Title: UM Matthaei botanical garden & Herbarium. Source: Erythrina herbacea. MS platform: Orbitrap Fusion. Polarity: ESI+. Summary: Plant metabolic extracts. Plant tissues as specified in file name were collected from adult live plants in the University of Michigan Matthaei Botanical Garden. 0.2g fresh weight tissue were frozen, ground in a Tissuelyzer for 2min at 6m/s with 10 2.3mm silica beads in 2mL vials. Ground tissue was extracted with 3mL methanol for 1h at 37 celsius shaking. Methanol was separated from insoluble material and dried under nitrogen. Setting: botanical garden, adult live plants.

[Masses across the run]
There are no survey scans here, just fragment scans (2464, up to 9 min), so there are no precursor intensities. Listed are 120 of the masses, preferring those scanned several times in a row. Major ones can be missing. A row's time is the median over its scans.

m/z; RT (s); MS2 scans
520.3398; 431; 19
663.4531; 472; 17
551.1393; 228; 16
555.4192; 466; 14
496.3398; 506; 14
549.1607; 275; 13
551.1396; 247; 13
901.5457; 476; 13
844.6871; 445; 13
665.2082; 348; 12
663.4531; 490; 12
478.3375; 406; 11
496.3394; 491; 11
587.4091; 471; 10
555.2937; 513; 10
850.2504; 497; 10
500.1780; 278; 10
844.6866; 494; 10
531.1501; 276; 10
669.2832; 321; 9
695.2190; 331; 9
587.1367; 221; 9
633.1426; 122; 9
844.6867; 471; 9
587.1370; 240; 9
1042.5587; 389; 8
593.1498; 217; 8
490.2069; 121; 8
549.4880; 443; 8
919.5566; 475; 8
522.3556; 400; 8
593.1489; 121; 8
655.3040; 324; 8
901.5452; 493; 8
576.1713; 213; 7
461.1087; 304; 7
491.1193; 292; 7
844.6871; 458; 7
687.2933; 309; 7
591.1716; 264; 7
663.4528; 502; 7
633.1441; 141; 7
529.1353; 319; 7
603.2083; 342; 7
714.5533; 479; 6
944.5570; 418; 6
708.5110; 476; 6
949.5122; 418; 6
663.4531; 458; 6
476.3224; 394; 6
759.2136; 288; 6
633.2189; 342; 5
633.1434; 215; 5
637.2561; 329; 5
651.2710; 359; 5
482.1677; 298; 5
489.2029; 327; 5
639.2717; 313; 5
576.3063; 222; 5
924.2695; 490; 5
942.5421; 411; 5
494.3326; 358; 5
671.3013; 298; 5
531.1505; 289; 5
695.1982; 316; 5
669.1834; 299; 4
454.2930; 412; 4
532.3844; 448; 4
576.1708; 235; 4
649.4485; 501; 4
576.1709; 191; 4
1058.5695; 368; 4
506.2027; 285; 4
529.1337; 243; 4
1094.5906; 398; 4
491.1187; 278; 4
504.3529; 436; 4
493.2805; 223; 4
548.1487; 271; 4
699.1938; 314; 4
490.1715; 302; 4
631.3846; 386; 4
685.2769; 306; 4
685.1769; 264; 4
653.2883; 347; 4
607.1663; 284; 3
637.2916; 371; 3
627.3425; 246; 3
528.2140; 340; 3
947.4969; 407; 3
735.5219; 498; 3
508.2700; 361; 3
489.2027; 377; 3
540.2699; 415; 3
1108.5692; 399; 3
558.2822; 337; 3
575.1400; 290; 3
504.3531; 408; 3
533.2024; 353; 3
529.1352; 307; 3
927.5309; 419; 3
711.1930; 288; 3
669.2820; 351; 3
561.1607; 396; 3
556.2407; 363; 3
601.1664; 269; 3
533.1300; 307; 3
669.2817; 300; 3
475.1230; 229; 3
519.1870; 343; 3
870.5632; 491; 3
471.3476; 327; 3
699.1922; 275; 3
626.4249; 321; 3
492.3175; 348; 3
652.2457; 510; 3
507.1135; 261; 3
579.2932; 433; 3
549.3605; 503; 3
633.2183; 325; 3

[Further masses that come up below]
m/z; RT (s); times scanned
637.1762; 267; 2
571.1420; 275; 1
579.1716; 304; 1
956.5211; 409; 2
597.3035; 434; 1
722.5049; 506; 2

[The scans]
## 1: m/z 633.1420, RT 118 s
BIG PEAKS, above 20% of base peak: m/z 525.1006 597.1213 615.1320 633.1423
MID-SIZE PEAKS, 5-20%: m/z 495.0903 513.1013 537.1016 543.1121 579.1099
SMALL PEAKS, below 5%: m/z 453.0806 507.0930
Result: [M+Na]+ of C27H30O16: Luteolin 6-C-glucoside 8-C-arabinoside, O=c1cc(-c2ccc(O)c(O)c2)oc2c(C3OC(CO)C(O)C(O)C3O)c(O)c(C3OC(CO)C(O)C(O)C3O)c(O)c12, or an isomer much like it. Estimated probability 0.91. Likely class: Flavonoids.
Peak assignments: 453.0806 C21H18NaO10+ | 495.0903 C23H20NaO11+ | 507.0930 C26H19O11+ | 513.1013 C23H22NaO12+ | 525.1006 C24H22NaO12+ | 543.1121 C24H24NaO13+ (C3H6O3 lost) | 615.1320 C27H28NaO15+ (H2O lost) | 633.1423 C27H30NaO16+ (precursor)
Ranked candidates for C27H30O16 [M+Na]+: Luteolin 6-C-glucoside 8-C-arabinoside, O=c1cc(-c2ccc(O)c(O)c2)oc2c(C3OC(CO)C(O)C(O)C3O)c(O)c(C3OC(CO)C(O)C(O)C3O)c(O)c12, p=36% | other, p=64%

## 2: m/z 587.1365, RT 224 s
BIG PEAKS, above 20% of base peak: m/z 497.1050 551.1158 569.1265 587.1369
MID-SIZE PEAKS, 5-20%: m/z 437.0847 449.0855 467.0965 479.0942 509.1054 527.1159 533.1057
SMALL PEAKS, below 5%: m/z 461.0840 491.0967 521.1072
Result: [M+Na]+ of C26H28O14. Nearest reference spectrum Schaftoside, O=c1cc(-c2ccc(O)cc2)oc2c(C3OCC(O)C(O)C3O)c(O)c(C3OC(CO)C(O)C(O)C3O)c(O)c12; the fit is partial, so an isomer is as likely. Alternative with the same formula: Isoschaftoside (O=c1cc(-c2ccc(O)cc2)oc2c(C3OC(CO)C(O)C(O)C3O)c(O)c(C3OCC(O)C(O)C3O)c(O)c12). (Phenylpropanoids and polyketides > Flavonoids).
Peak assignments: 437.0847 C21H18NaO9+ | 449.0855 C22H18NaO9+ | 479.0942 C23H20NaO10+ | 497.1050 C23H22NaO11+ (C3H6O3 lost) | 509.1054 C24H22NaO11+ (C2H6O3 lost) | 527.1159 C24H24NaO12+ (C2H4O2 lost) | 569.1265 C26H26NaO13+ (H2O lost) | 587.1369 C26H28NaO14+ (precursor)

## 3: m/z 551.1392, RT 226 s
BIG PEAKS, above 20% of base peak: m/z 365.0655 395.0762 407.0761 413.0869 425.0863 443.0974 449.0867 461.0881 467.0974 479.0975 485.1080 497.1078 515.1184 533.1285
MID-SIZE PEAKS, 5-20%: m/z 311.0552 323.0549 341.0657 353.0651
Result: Ion C25H27O14+, likely [M+H]+ of C25H26O14; structure open. Estimated probability 0.99. Likely class: Flavonoids.
Peak assignments: 311.0552 C17H11O6+ | 323.0549 C18H11O6+ | 341.0657 C18H13O7+ | 353.0651 C19H13O7+ | 407.0761 C22H15O8+ | 413.0869 C21H17O9+ | 425.0863 C22H17O9+ | 443.0974 C22H19O10+ | 449.0867 C24H17O9+ | 461.0881 C25H17O9+ | 467.0974 C24H19O10+ | 479.0975 C25H19O10+ | 485.1080 C24H21O11+ | 497.1078 C25H21O11+ (3 H2O lost) | 515.1184 C25H23O12+ (2 H2O lost) | 533.1285 C25H25O13+ (H2O lost)
Ranked candidates for C25H26O14 [M+H]+: 6,8-Di-C-arabionopyranosylluteolin, O=c1cc(-c2ccc(O)c(O)c2)oc2c(C3OCC(O)C(O)C3O)c(O)c(C3OCC(O)C(O)C3O)c(O)c12, p=20% | other, p=80%

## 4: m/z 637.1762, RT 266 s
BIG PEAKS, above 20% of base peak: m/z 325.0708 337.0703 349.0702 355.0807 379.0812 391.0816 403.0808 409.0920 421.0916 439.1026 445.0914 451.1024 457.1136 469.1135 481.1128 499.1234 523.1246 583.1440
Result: Tentatively CC(=O)OCC1OC(c2c(O)c(C3OC(CO)C(O)C(O)C3O)c3oc(-c4ccc(O)cc4)cc(=O)c3c2O)C(O)C(O)C1O or a related isomer (C29H32O16, [M+H]+). Estimated probability 0.52.
Peak assignments: 325.0708 C18H13O6+ | 337.0703 C19H13O6+ | 349.0702 C20H13O6+ | 355.0807 C19H15O7+ | 379.0812 C21H15O7+ | 409.0920 C22H17O8+ | 439.1026 C23H19O9+ | 457.1136 C23H21O10+ | 469.1135 C24H21O10+ | 499.1234 C25H23O11+ | 523.1246 C27H23O11+ | 583.1440 C29H27O13+ (3 H2O lost)

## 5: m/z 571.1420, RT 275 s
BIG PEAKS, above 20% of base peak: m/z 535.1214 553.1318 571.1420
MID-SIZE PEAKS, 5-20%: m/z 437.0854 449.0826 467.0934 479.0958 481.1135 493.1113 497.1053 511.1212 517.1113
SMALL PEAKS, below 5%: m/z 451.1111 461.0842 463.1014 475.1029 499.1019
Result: Tentatively Chrysin 6-C-glucoside 8-C-arabinoside, O=c1cc(-c2ccccc2)oc2c(C3OCC(O)C(O)C3O)c(O)c(C3OC(CO)C(O)C(O)C3O)c(O)c12 or a related isomer (C26H28O13, [M+Na]+). Estimated probability 0.59. Likely class: Flavonoids.
Peak assignments: 437.0854 C21H18NaO9+ | 475.1029 C26H19O9+ | 479.0958 C23H20NaO10+ (C3H8O3 lost) | 481.1135 C25H21O10+ | 493.1113 C24H22NaO10+ (C2H6O3 lost) | 497.1053 C23H22NaO11+ (C3H6O2 lost) | 511.1212 C24H24NaO11+ (C2H4O2 lost) | 553.1318 C26H26NaO12+ (H2O lost) | 571.1420 C26H28NaO13+ (precursor)

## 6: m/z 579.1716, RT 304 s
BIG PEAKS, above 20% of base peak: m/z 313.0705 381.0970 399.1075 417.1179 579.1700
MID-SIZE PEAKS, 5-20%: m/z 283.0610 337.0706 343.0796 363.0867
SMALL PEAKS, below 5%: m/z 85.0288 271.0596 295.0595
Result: Tentatively CC1OC(c2c(OC3OC(CO)C(O)C(O)C3O)cc3oc(-c4ccc(O)cc4)cc(=O)c3c2O)C(O)C(O)C1O or a related isomer (C27H30O14, [M+H]+). Estimated probability 0.51. Likely class: Flavonoids.
Peak assignments: 271.0596 C15H11O5+ | 283.0610 C16H11O5+ | 313.0705 C17H13O6+ | 337.0706 C19H13O6+ | 381.0970 C21H17O7+ | 399.1075 C21H19O8+ | 417.1179 C21H21O9+ | 579.1700 C27H31O14+ (precursor)

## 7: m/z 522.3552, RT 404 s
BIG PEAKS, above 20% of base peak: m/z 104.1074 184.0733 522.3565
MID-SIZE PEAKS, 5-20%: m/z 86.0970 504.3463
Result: LPC 18:1, C26H52NO7P, [M+H]+; lysophosphatidylcholine by its class-specific fragments.
Peak assignments: 86.0970 C5H12N+ | 104.1074 C5H14NO+ | 184.0733 C5H15NO4P+ | 504.3463 C26H51NO6P+ (H2O lost) | 522.3565 C26H53NO7P+ (precursor)

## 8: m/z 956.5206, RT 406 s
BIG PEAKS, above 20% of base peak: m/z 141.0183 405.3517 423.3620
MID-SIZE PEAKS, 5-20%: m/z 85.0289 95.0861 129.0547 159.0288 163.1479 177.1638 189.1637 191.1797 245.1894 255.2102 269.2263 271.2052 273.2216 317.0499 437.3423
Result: Tentatively CC1OC(OC2C(OC3C(OC4CCC5(C)C(CCC6(C)C5C=CC5=C7CC(C)(C)CC(O)C7(C)CCC56C)C4(C)C)OC(C(=O)O)C(O)C3O)OC(C(=O)O)C(O)C2O)C(O)C(O)C1O or a related isomer (C48H74O18, [M+NH4]+). Estimated probability 0.51. Likely class: Prenol lipids.
Peak assignments: 85.0289 C4H5O2+ | 95.0861 C7H11+ | 129.0547 C6H9O3+ | 141.0183 C6H5O4+ | 159.0288 C6H7O5+ | 163.1479 C12H19+ | 177.1638 C13H21+ | 189.1637 C14H21+ | 191.1797 C14H23+ | 245.1894 C17H25O+ | 255.2102 C19H27+ | 269.2263 C20H29+ | 271.2052 C19H27O+ | 273.2216 C19H29O+ | 317.0499 C12H13O10+ | 405.3517 C30H45+ | 423.3620 C30H47O+ | 437.3423 C30H45O2+
Ranked candidates for C48H74O18 [M+NH4]+: CC1OC(OC2C(OC3C(OC4CCC5(C)C(CCC6(C)C5C=CC5=C7CC(C)(C)CC(O)C7(C)CCC56C)C4(C)C)OC(C(=O)O)C(O)C3O)OC(C(=O)O)C(O)C2O)C(O)C(O)C1O, p=14% | CC1OC(OC2C(OC3C(OC4CCC5(C)C(CCC6(C)C5C=CC5=C7CC(C)(C)C(O)CC7(C)CCC56C)C4(C)C)OC(C(=O)O)C(O)C3O)OC(C(=O)O)C(O)C2O)C(O)C(O)C1O, p=7% | other, p=79%

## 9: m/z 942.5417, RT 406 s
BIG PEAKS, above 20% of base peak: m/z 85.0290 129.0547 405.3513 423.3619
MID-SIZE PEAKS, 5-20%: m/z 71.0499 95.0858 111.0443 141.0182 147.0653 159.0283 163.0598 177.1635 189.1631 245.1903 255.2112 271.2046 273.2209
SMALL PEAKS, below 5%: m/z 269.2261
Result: Tentatively CC1OC(OC2C(OC3C(OC4CCC5(C)C(CCC6(C)C5CC=C5C7CC(C)(C)CC(=O)C7(C)CCC56C)C4(C)C)OC(C(=O)O)C(O)C3O)OC(CO)C(O)C2O)C(O)C(O)C1O or a related isomer (C48H76O17, [M+NH4]+). Estimated probability 0.52. Likely class: Organooxygen compounds.
Peak assignments: 71.0499 C4H7O+ | 85.0290 C4H5O2+ | 95.0858 C7H11+ | 111.0443 C6H7O2+ | 129.0547 C6H9O3+ | 141.0182 C6H5O4+ | 147.0653 C6H11O4+ | 159.0283 C6H7O5+ | 163.0598 C6H11O5+ | 177.1635 C13H21+ | 189.1631 C14H21+ | 245.1903 C17H25O+ | 255.2112 C19H27+ | 269.2261 C20H29+ | 273.2209 C19H29O+ | 405.3513 C30H45+ | 423.3619 C30H47O+
Ranked candidates for C48H76O17 [M+NH4]+: CC1OC(OC2C(OC3C(OC4CCC5(C)C(CCC6(C)C5CC=C5C7CC(C)(C)CC(=O)C7(C)CCC56C)C4(C)C)OC(C(=O)O)C(O)C3O)OC(CO)C(O)C2O)C(O)C(O)C1O, p=35% | other, p=65%

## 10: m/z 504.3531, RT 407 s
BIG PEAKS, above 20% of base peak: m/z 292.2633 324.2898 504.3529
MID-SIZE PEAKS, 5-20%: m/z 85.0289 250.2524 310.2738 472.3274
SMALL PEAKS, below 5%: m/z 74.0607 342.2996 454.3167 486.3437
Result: Probably HexCer 20:1;O2, C26H49NO8, as [M+H]+. Estimated probability 0.76.
Peak assignments: 85.0289 C4H5O2+ | 250.2524 C17H32N+ | 292.2633 C19H34NO+ | 310.2738 C19H36NO2+ | 324.2898 C20H38NO2+ | 454.3167 C25H44NO6+ | 472.3274 C25H46NO7+ (CH4O lost) | 504.3529 C26H50NO8+ (precursor)

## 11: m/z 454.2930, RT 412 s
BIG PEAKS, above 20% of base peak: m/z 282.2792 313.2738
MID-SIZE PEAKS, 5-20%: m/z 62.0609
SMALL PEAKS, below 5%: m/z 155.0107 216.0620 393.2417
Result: [M+H]+ of LPE 16:0, C21H44NO7P (rule-based lipid annotation).
Peak assignments: 62.0609 C2H8NO+ | 155.0107 C3H8O5P+ | 282.2792 C18H36NO+ | 313.2738 C19H37O3+

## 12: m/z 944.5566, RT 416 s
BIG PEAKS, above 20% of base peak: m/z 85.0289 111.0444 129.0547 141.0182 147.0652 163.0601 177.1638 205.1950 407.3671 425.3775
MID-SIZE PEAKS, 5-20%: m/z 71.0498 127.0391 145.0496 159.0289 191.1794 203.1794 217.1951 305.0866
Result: [M+NH4]+ of C48H78O17; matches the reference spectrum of CC1OC(OC2C(OC3C(OC4CCC5(C)C(CCC6(C)C5CC=C5C7CC(C)(C)CC(O)C7(C)CCC56C)C4(C)C)OC(C(=O)O)C(O)C3O)OC(CO)C(O)C2O)C(O)C(O)C1O. Stereochemistry is not determined. (Lipids and lipid-like molecules > Prenol lipids).
Peak assignments: 71.0498 C4H7O+ | 85.0289 C4H5O2+ | 111.0444 C6H7O2+ | 127.0391 C6H7O3+ | 129.0547 C6H9O3+ | 141.0182 C6H5O4+ | 145.0496 C6H9O4+ | 147.0652 C6H11O4+ | 159.0289 C6H7O5+ | 163.0601 C6H11O5+ | 177.1638 C13H21+ | 191.1794 C14H23+ | 203.1794 C15H23+ | 205.1950 C15H25+ | 217.1951 C16H25+ | 305.0866 C12H17O9+ | 407.3671 C30H47+ | 425.3775 C30H49O+

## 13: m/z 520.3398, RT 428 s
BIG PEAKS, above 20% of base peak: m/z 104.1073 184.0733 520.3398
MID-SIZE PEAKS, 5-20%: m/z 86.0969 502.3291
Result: [M+H]+ of LPC 18:2, C26H50NO7P (rule-based lipid annotation).
Peak assignments: 86.0969 C5H12N+ | 104.1073 C5H14NO+ | 184.0733 C5H15NO4P+ | 502.3291 C26H49NO6P+ (H2O lost) | 520.3398 C26H51NO7P+ (precursor)

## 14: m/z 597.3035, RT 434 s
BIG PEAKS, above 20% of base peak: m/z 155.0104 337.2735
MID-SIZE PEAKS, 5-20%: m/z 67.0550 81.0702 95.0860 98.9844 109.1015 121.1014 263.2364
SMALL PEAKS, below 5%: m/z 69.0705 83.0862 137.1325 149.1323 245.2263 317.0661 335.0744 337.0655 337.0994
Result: Probably LPI 18:2, C27H49O12P, as [M+H]+. Estimated probability 0.89.
Peak assignments: 67.0550 C5H7+ | 69.0705 C5H9+ | 81.0702 C6H9+ | 95.0860 C7H11+ | 98.9844 H4O4P+ | 109.1015 C8H13+ | 121.1014 C9H13+ | 155.0104 C3H8O5P+ | 245.2263 C18H29+ | 263.2364 C18H31O+ | 317.0661 C16H13O7+ | 337.2735 C21H37O3+

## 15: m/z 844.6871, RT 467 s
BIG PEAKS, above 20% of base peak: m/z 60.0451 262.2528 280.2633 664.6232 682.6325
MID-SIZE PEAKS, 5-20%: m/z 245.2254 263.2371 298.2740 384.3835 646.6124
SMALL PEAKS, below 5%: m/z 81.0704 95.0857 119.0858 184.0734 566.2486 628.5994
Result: Tentatively the lipid HexCer 42:1;O4 (C48H93NO10, [M+H]+). Estimated probability 0.62.
Peak assignments: 60.0451 C2H6NO+ | 81.0704 C6H9+ | 262.2528 C18H32N+ | 263.2371 C18H31O+ | 280.2633 C18H34NO+ | 298.2740 C18H36NO2+ | 384.3835 C24H50NO2+ | 646.6124 C42H80NO3+ | 664.6232 C42H82NO4+

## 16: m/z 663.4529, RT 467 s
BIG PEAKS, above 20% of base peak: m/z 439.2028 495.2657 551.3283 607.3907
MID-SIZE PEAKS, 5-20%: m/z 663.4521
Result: [M+H]+ of Tris(2,4-di-tert-butylphenyl)phosphate (C42H63O4P); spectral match. CC(C)(C)c1ccc(OP(=O)(Oc2ccc(C(C)(C)C)cc2C(C)(C)C)Oc2ccc(C(C)(C)C)cc2C(C)(C)C)c(C(C)(C)C)c1. Belongs to Organic phosphoric acids and derivatives.
Peak assignments: 439.2028 C26H32O4P+ | 495.2657 C30H40O4P+ | 551.3283 C34H48O4P+ | 607.3907 C38H56O4P+ (C4H8 lost) | 663.4521 C42H64O4P+ (precursor)

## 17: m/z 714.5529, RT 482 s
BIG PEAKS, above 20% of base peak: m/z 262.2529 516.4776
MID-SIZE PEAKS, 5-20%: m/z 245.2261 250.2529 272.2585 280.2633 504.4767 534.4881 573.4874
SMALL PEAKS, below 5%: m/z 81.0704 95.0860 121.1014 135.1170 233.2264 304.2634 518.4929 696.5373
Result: Tentatively the lipid HexCer 34:2;O3 (C40H75NO9, [M+H]+). Estimated probability 0.63.
Peak assignments: 81.0704 C6H9+ | 121.1014 C9H13+ | 233.2264 C17H29+ | 245.2261 C18H29+ | 250.2529 C17H32N+ | 262.2529 C18H32N+ | 272.2585 C16H34NO2+ | 280.2633 C18H34NO+ | 304.2634 C20H34NO+ | 504.4767 C33H62NO2+ | 516.4776 C34H62NO2+ | 534.4881 C34H64NO3+ | 573.4874 C37H65O4+

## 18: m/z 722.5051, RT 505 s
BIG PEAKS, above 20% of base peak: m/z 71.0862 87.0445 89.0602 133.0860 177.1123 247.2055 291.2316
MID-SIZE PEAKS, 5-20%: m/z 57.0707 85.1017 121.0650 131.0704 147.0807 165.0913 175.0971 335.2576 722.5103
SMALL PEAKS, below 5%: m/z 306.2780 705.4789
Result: Tentatively CCCCCCCCCc1ccc(OCCOCCOCCOCCOCCOCCOCCOCCOCCOCCOCCO)cc1 or a related isomer (C37H68O12, [M+NH4]+). Estimated probability 0.52. Likely class: Phenol ethers.
Peak assignments: 57.0707 C4H9+ | 71.0862 C5H11+ | 85.1017 C6H13+ | 87.0445 C4H7O2+ | 89.0602 C4H9O2+ | 121.0650 C8H9O+ | 131.0704 C6H11O3+ | 133.0860 C6H13O3+ | 147.0807 C10H11O+ | 165.0913 C10H13O2+ | 175.0971 C8H15O4+ | 177.1123 C8H17O4+ | 247.2055 C17H27O+ | 291.2316 C19H31O2+ | 335.2576 C21H35O3+ | 705.4789 C37H69O12+ (NH3 lost) | 722.5103 C37H72NO12+ (precursor)
Ranked candidates for C37H68O12 [M+NH4]+: CCCCCCCCCc1ccc(OCCOCCOCCOCCOCCOCCOCCOCCOCCOCCOCCO)cc1, p=37% | CCCCCCC(C)(C)c1ccc(OCCOCCOCCOCCOCCOCCOCCOCCOCCOCCOCCO)cc1, p=11% | CCC(C)CCC(CC)c1ccc(OCCOCCOCCOCCOCCOCCOCCOCCOCCOCCOCCO)cc1, p=6% | other, p=46%

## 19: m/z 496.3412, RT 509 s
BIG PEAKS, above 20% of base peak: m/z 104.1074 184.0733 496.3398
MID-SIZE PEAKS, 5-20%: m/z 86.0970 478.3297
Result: Lipid LPC 16:0 (C24H50NO7P, [M+H]+), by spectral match. Class: lysophosphatidylcholine.
Peak assignments: 86.0970 C5H12N+ | 104.1074 C5H14NO+ | 184.0733 C5H15NO4P+ | 478.3297 C24H49NO6P+ (H2O lost) | 496.3398 C24H51NO7P+ (precursor)

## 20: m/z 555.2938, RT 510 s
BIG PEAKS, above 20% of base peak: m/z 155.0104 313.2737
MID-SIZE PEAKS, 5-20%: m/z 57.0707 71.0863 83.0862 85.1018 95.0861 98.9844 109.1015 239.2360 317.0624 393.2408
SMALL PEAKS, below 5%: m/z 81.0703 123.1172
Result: [M+H-H2O]+ of LPI 16:0, C25H49O12P. Estimated probability 0.91.
Peak assignments: 57.0707 C4H9+ | 71.0863 C5H11+ | 81.0703 C6H9+ | 83.0862 C6H11+ | 85.1018 C6H13+ | 95.0861 C7H11+ | 98.9844 H4O4P+ | 109.1015 C8H13+ | 155.0104 C3H8O5P+ | 313.2737 C19H37O3+ | 393.2408 C19H38O6P+

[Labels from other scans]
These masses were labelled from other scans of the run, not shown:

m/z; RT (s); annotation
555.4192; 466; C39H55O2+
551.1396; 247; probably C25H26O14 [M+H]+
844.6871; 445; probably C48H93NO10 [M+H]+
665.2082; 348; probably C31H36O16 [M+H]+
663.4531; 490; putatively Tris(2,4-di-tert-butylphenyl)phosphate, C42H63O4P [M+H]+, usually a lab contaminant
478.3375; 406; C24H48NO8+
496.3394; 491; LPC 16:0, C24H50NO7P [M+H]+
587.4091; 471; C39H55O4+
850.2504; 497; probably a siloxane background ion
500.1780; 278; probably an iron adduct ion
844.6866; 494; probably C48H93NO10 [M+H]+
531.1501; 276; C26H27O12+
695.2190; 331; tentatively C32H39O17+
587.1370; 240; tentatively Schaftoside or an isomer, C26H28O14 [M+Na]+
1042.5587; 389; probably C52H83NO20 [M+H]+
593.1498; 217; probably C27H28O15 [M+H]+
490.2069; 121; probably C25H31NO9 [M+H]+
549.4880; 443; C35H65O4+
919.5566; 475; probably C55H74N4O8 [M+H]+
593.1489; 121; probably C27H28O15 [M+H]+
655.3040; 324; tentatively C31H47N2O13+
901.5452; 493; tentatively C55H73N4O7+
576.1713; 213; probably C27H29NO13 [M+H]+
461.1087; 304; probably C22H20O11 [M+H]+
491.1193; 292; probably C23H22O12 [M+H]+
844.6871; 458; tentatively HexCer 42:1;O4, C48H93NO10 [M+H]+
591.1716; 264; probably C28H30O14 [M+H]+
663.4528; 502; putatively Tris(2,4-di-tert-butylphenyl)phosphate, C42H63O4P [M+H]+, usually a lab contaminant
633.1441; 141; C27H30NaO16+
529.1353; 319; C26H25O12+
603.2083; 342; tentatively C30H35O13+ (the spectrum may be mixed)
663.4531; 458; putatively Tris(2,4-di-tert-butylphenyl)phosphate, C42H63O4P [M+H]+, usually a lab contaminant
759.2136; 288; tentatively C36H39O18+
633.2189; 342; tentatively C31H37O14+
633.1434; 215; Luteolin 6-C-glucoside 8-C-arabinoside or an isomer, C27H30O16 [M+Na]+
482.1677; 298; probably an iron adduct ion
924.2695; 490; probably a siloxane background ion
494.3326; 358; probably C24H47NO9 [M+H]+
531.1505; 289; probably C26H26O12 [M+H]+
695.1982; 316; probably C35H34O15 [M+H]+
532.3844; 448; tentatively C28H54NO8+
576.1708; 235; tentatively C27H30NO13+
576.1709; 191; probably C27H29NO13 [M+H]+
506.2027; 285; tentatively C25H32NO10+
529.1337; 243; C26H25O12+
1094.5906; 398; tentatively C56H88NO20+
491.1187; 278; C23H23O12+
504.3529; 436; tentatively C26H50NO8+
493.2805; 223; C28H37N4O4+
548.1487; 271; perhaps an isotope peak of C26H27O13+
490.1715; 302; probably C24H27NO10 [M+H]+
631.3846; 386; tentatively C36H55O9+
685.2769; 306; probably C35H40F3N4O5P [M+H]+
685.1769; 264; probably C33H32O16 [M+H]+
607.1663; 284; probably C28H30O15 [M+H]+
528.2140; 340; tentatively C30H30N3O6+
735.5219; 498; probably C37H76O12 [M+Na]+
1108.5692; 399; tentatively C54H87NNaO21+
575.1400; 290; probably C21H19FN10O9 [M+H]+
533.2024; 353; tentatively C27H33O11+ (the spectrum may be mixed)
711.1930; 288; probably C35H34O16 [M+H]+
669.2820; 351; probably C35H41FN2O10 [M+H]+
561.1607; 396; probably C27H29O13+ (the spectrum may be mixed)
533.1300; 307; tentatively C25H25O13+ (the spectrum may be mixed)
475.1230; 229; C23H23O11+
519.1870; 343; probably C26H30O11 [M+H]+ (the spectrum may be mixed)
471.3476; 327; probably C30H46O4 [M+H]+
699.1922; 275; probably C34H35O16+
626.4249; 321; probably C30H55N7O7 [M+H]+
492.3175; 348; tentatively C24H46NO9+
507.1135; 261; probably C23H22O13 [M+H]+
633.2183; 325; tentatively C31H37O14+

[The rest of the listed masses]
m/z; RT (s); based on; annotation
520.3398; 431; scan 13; LPC 18:2, C26H50NO7P [M+H]+
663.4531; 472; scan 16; putatively Tris(2,4-di-tert-butylphenyl)phosphate, C42H63O4P [M+H]+, usually a lab contaminant
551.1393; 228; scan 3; probably C25H26O14 [M+H]+
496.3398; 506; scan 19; putatively LPC 16:0, C24H50NO7P [M+H]+
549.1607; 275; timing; probably [M+H]+ of the molecule that gives 571.1420 (tentatively Chrysin 6-C-glucoside 8-C-arabinoside or an isomer)
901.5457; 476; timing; probably [M+H-H2O]+ of the molecule that gives 919.5566 (C55H74N4O8)
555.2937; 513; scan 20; LPI 16:0, C25H49O12P [M+H-H2O]+
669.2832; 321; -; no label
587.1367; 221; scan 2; tentatively Schaftoside or an isomer, C26H28O14 [M+Na]+
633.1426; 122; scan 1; Luteolin 6-C-glucoside 8-C-arabinoside or an isomer, C27H30O16 [M+Na]+
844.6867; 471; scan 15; tentatively HexCer 42:1;O4, C48H93NO10 [M+H]+
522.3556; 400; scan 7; LPC 18:1, C26H52NO7P [M+H]+
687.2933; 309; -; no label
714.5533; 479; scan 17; tentatively HexCer 34:2;O3, C40H75NO9 [M+H]+
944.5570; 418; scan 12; putatively CC1OC(OC2C(OC3C(OC4CCC5(C)C(CCC6(C)C5CC=C5C7CC(C)(C)CC(O)C7(C)CCC56C)C4(C)C)OC(C(=O)O)C(O)C3O)OC(CO)C(O)C2O)C(O)C(O)C1O or an isomer, C48H78O17 [M+NH4]+
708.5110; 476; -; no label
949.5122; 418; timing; probably [M+Na]+ of the molecule that gives 944.5570 (C48H78O17)
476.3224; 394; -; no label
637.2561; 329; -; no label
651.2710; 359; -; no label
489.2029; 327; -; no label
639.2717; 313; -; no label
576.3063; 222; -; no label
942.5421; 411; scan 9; tentatively CC1OC(OC2C(OC3C(OC4CCC5(C)C(CCC6(C)C5CC=C5C7CC(C)(C)CC(=O)C7(C)CCC56C)C4(C)C)OC(C(=O)O)C(O)C3O)OC(CO)C(O)C2O)C(O)C(O)C1O or an isomer, C48H76O17 [M+NH4]+
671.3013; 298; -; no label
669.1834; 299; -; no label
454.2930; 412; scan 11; LPE 16:0, C21H44NO7P [M+H]+
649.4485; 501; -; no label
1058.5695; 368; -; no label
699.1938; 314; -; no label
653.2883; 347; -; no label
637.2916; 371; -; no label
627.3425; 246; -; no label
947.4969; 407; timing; probably [M+Na]+ of the molecule that gives 942.5421 (C48H76O17)
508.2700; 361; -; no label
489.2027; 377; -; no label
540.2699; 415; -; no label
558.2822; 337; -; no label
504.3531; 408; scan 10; likely HexCer 20:1;O2, C26H49NO8 [M+H]+
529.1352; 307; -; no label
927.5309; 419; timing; probably [M+H]+ of the molecule that gives 944.5570 (C48H78O17)
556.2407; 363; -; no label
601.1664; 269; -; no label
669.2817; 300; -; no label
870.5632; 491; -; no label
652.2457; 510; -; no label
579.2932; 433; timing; probably [M+H-H2O]+ of the molecule that gives 597.3035 (likely LPI 18:2)
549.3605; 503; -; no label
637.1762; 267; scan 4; tentatively CC(=O)OCC1OC(c2c(O)c(C3OC(CO)C(O)C(O)C3O)c3oc(-c4ccc(O)cc4)cc(=O)c3c2O)C(O)C(O)C1O or an isomer, C29H32O16 [M+H]+
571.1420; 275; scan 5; tentatively Chrysin 6-C-glucoside 8-C-arabinoside or an isomer, C26H28O13 [M+Na]+
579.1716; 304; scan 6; tentatively CC1OC(c2c(OC3OC(CO)C(O)C(O)C3O)cc3oc(-c4ccc(O)cc4)cc(=O)c3c2O)C(O)C(O)C1O or an isomer, C27H30O14 [M+H]+
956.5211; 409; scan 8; tentatively CC1OC(OC2C(OC3C(OC4CCC5(C)C(CCC6(C)C5C=CC5=C7CC(C)(C)CC(O)C7(C)CCC56C)C4(C)C)OC(C(=O)O)C(O)C3O)OC(C(=O)O)C(O)C2O)C(O)C(O)C1O or an isomer, C48H74O18 [M+NH4]+
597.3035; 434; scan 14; likely LPI 18:2, C27H49O12P [M+H]+
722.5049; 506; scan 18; tentatively CCCCCCCCCc1ccc(OCCOCCOCCOCCOCCOCCOCCOCCOCCOCCOCCO)cc1 or an isomer, C37H68O12 [M+NH4]+, usually a lab contaminant

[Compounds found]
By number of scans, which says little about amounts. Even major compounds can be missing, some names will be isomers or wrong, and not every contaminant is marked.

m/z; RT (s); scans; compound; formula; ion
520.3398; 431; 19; LPC 18:2; C26H50NO7P; [M+H]+
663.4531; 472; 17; putatively Tris(2,4-di-tert-butylphenyl)phosphate, usually a lab contaminant; C42H63O4P; [M+H]+
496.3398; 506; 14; putatively LPC 16:0; C24H50NO7P; [M+H]+
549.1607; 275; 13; tentatively Chrysin 6-C-glucoside 8-C-arabinoside or an isomer; C26H28O13; probably [M+H]+
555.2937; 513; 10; LPI 16:0; C25H49O12P; [M+H-H2O]+
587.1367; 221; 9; tentatively Schaftoside or an isomer; C26H28O14; [M+Na]+
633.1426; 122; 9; Luteolin 6-C-glucoside 8-C-arabinoside or an isomer; C27H30O16; [M+Na]+
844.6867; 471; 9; tentatively HexCer 42:1;O4; C48H93NO10; [M+H]+
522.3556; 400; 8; LPC 18:1; C26H52NO7P; [M+H]+
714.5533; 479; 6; tentatively HexCer 34:2;O3; C40H75NO9; [M+H]+
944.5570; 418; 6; putatively CC1OC(OC2C(OC3C(OC4CCC5(C)C(CCC6(C)C5CC=C5C7CC(C)(C)CC(O)C7(C)CCC56C)C4(C)C)OC(C(=O)O)C(O)C3O)OC(CO)C(O)C2O)C(O)C(O)C1O or an isomer; C48H78O17; [M+NH4]+
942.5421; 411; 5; tentatively CC1OC(OC2C(OC3C(OC4CCC5(C)C(CCC6(C)C5CC=C5C7CC(C)(C)CC(=O)C7(C)CCC56C)C4(C)C)OC(C(=O)O)C(O)C3O)OC(CO)C(O)C2O)C(O)C(O)C1O or an isomer; C48H76O17; [M+NH4]+
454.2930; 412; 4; LPE 16:0; C21H44NO7P; [M+H]+
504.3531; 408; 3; likely HexCer 20:1;O2; C26H49NO8; [M+H]+
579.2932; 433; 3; likely LPI 18:2; C27H49O12P; probably [M+H-H2O]+
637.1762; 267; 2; tentatively CC(=O)OCC1OC(c2c(O)c(C3OC(CO)C(O)C(O)C3O)c3oc(-c4ccc(O)cc4)cc(=O)c3c2O)C(O)C(O)C1O or an isomer; C29H32O16; [M+H]+
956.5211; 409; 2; tentatively CC1OC(OC2C(OC3C(OC4CCC5(C)C(CCC6(C)C5C=CC5=C7CC(C)(C)CC(O)C7(C)CCC56C)C4(C)C)OC(C(=O)O)C(O)C3O)OC(C(=O)O)C(O)C2O)C(O)C(O)C1O or an isomer; C48H74O18; [M+NH4]+
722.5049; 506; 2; tentatively CCCCCCCCCc1ccc(OCCOCCOCCOCCOCCOCCOCCOCCOCCOCCOCCO)cc1 or an isomer, usually a lab contaminant; C37H68O12; [M+NH4]+
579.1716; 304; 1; tentatively CC1OC(c2c(OC3OC(CO)C(O)C(O)C3O)cc3oc(-c4ccc(O)cc4)cc(=O)c3c2O)C(O)C(O)C1O or an isomer; C27H30O14; [M+H]+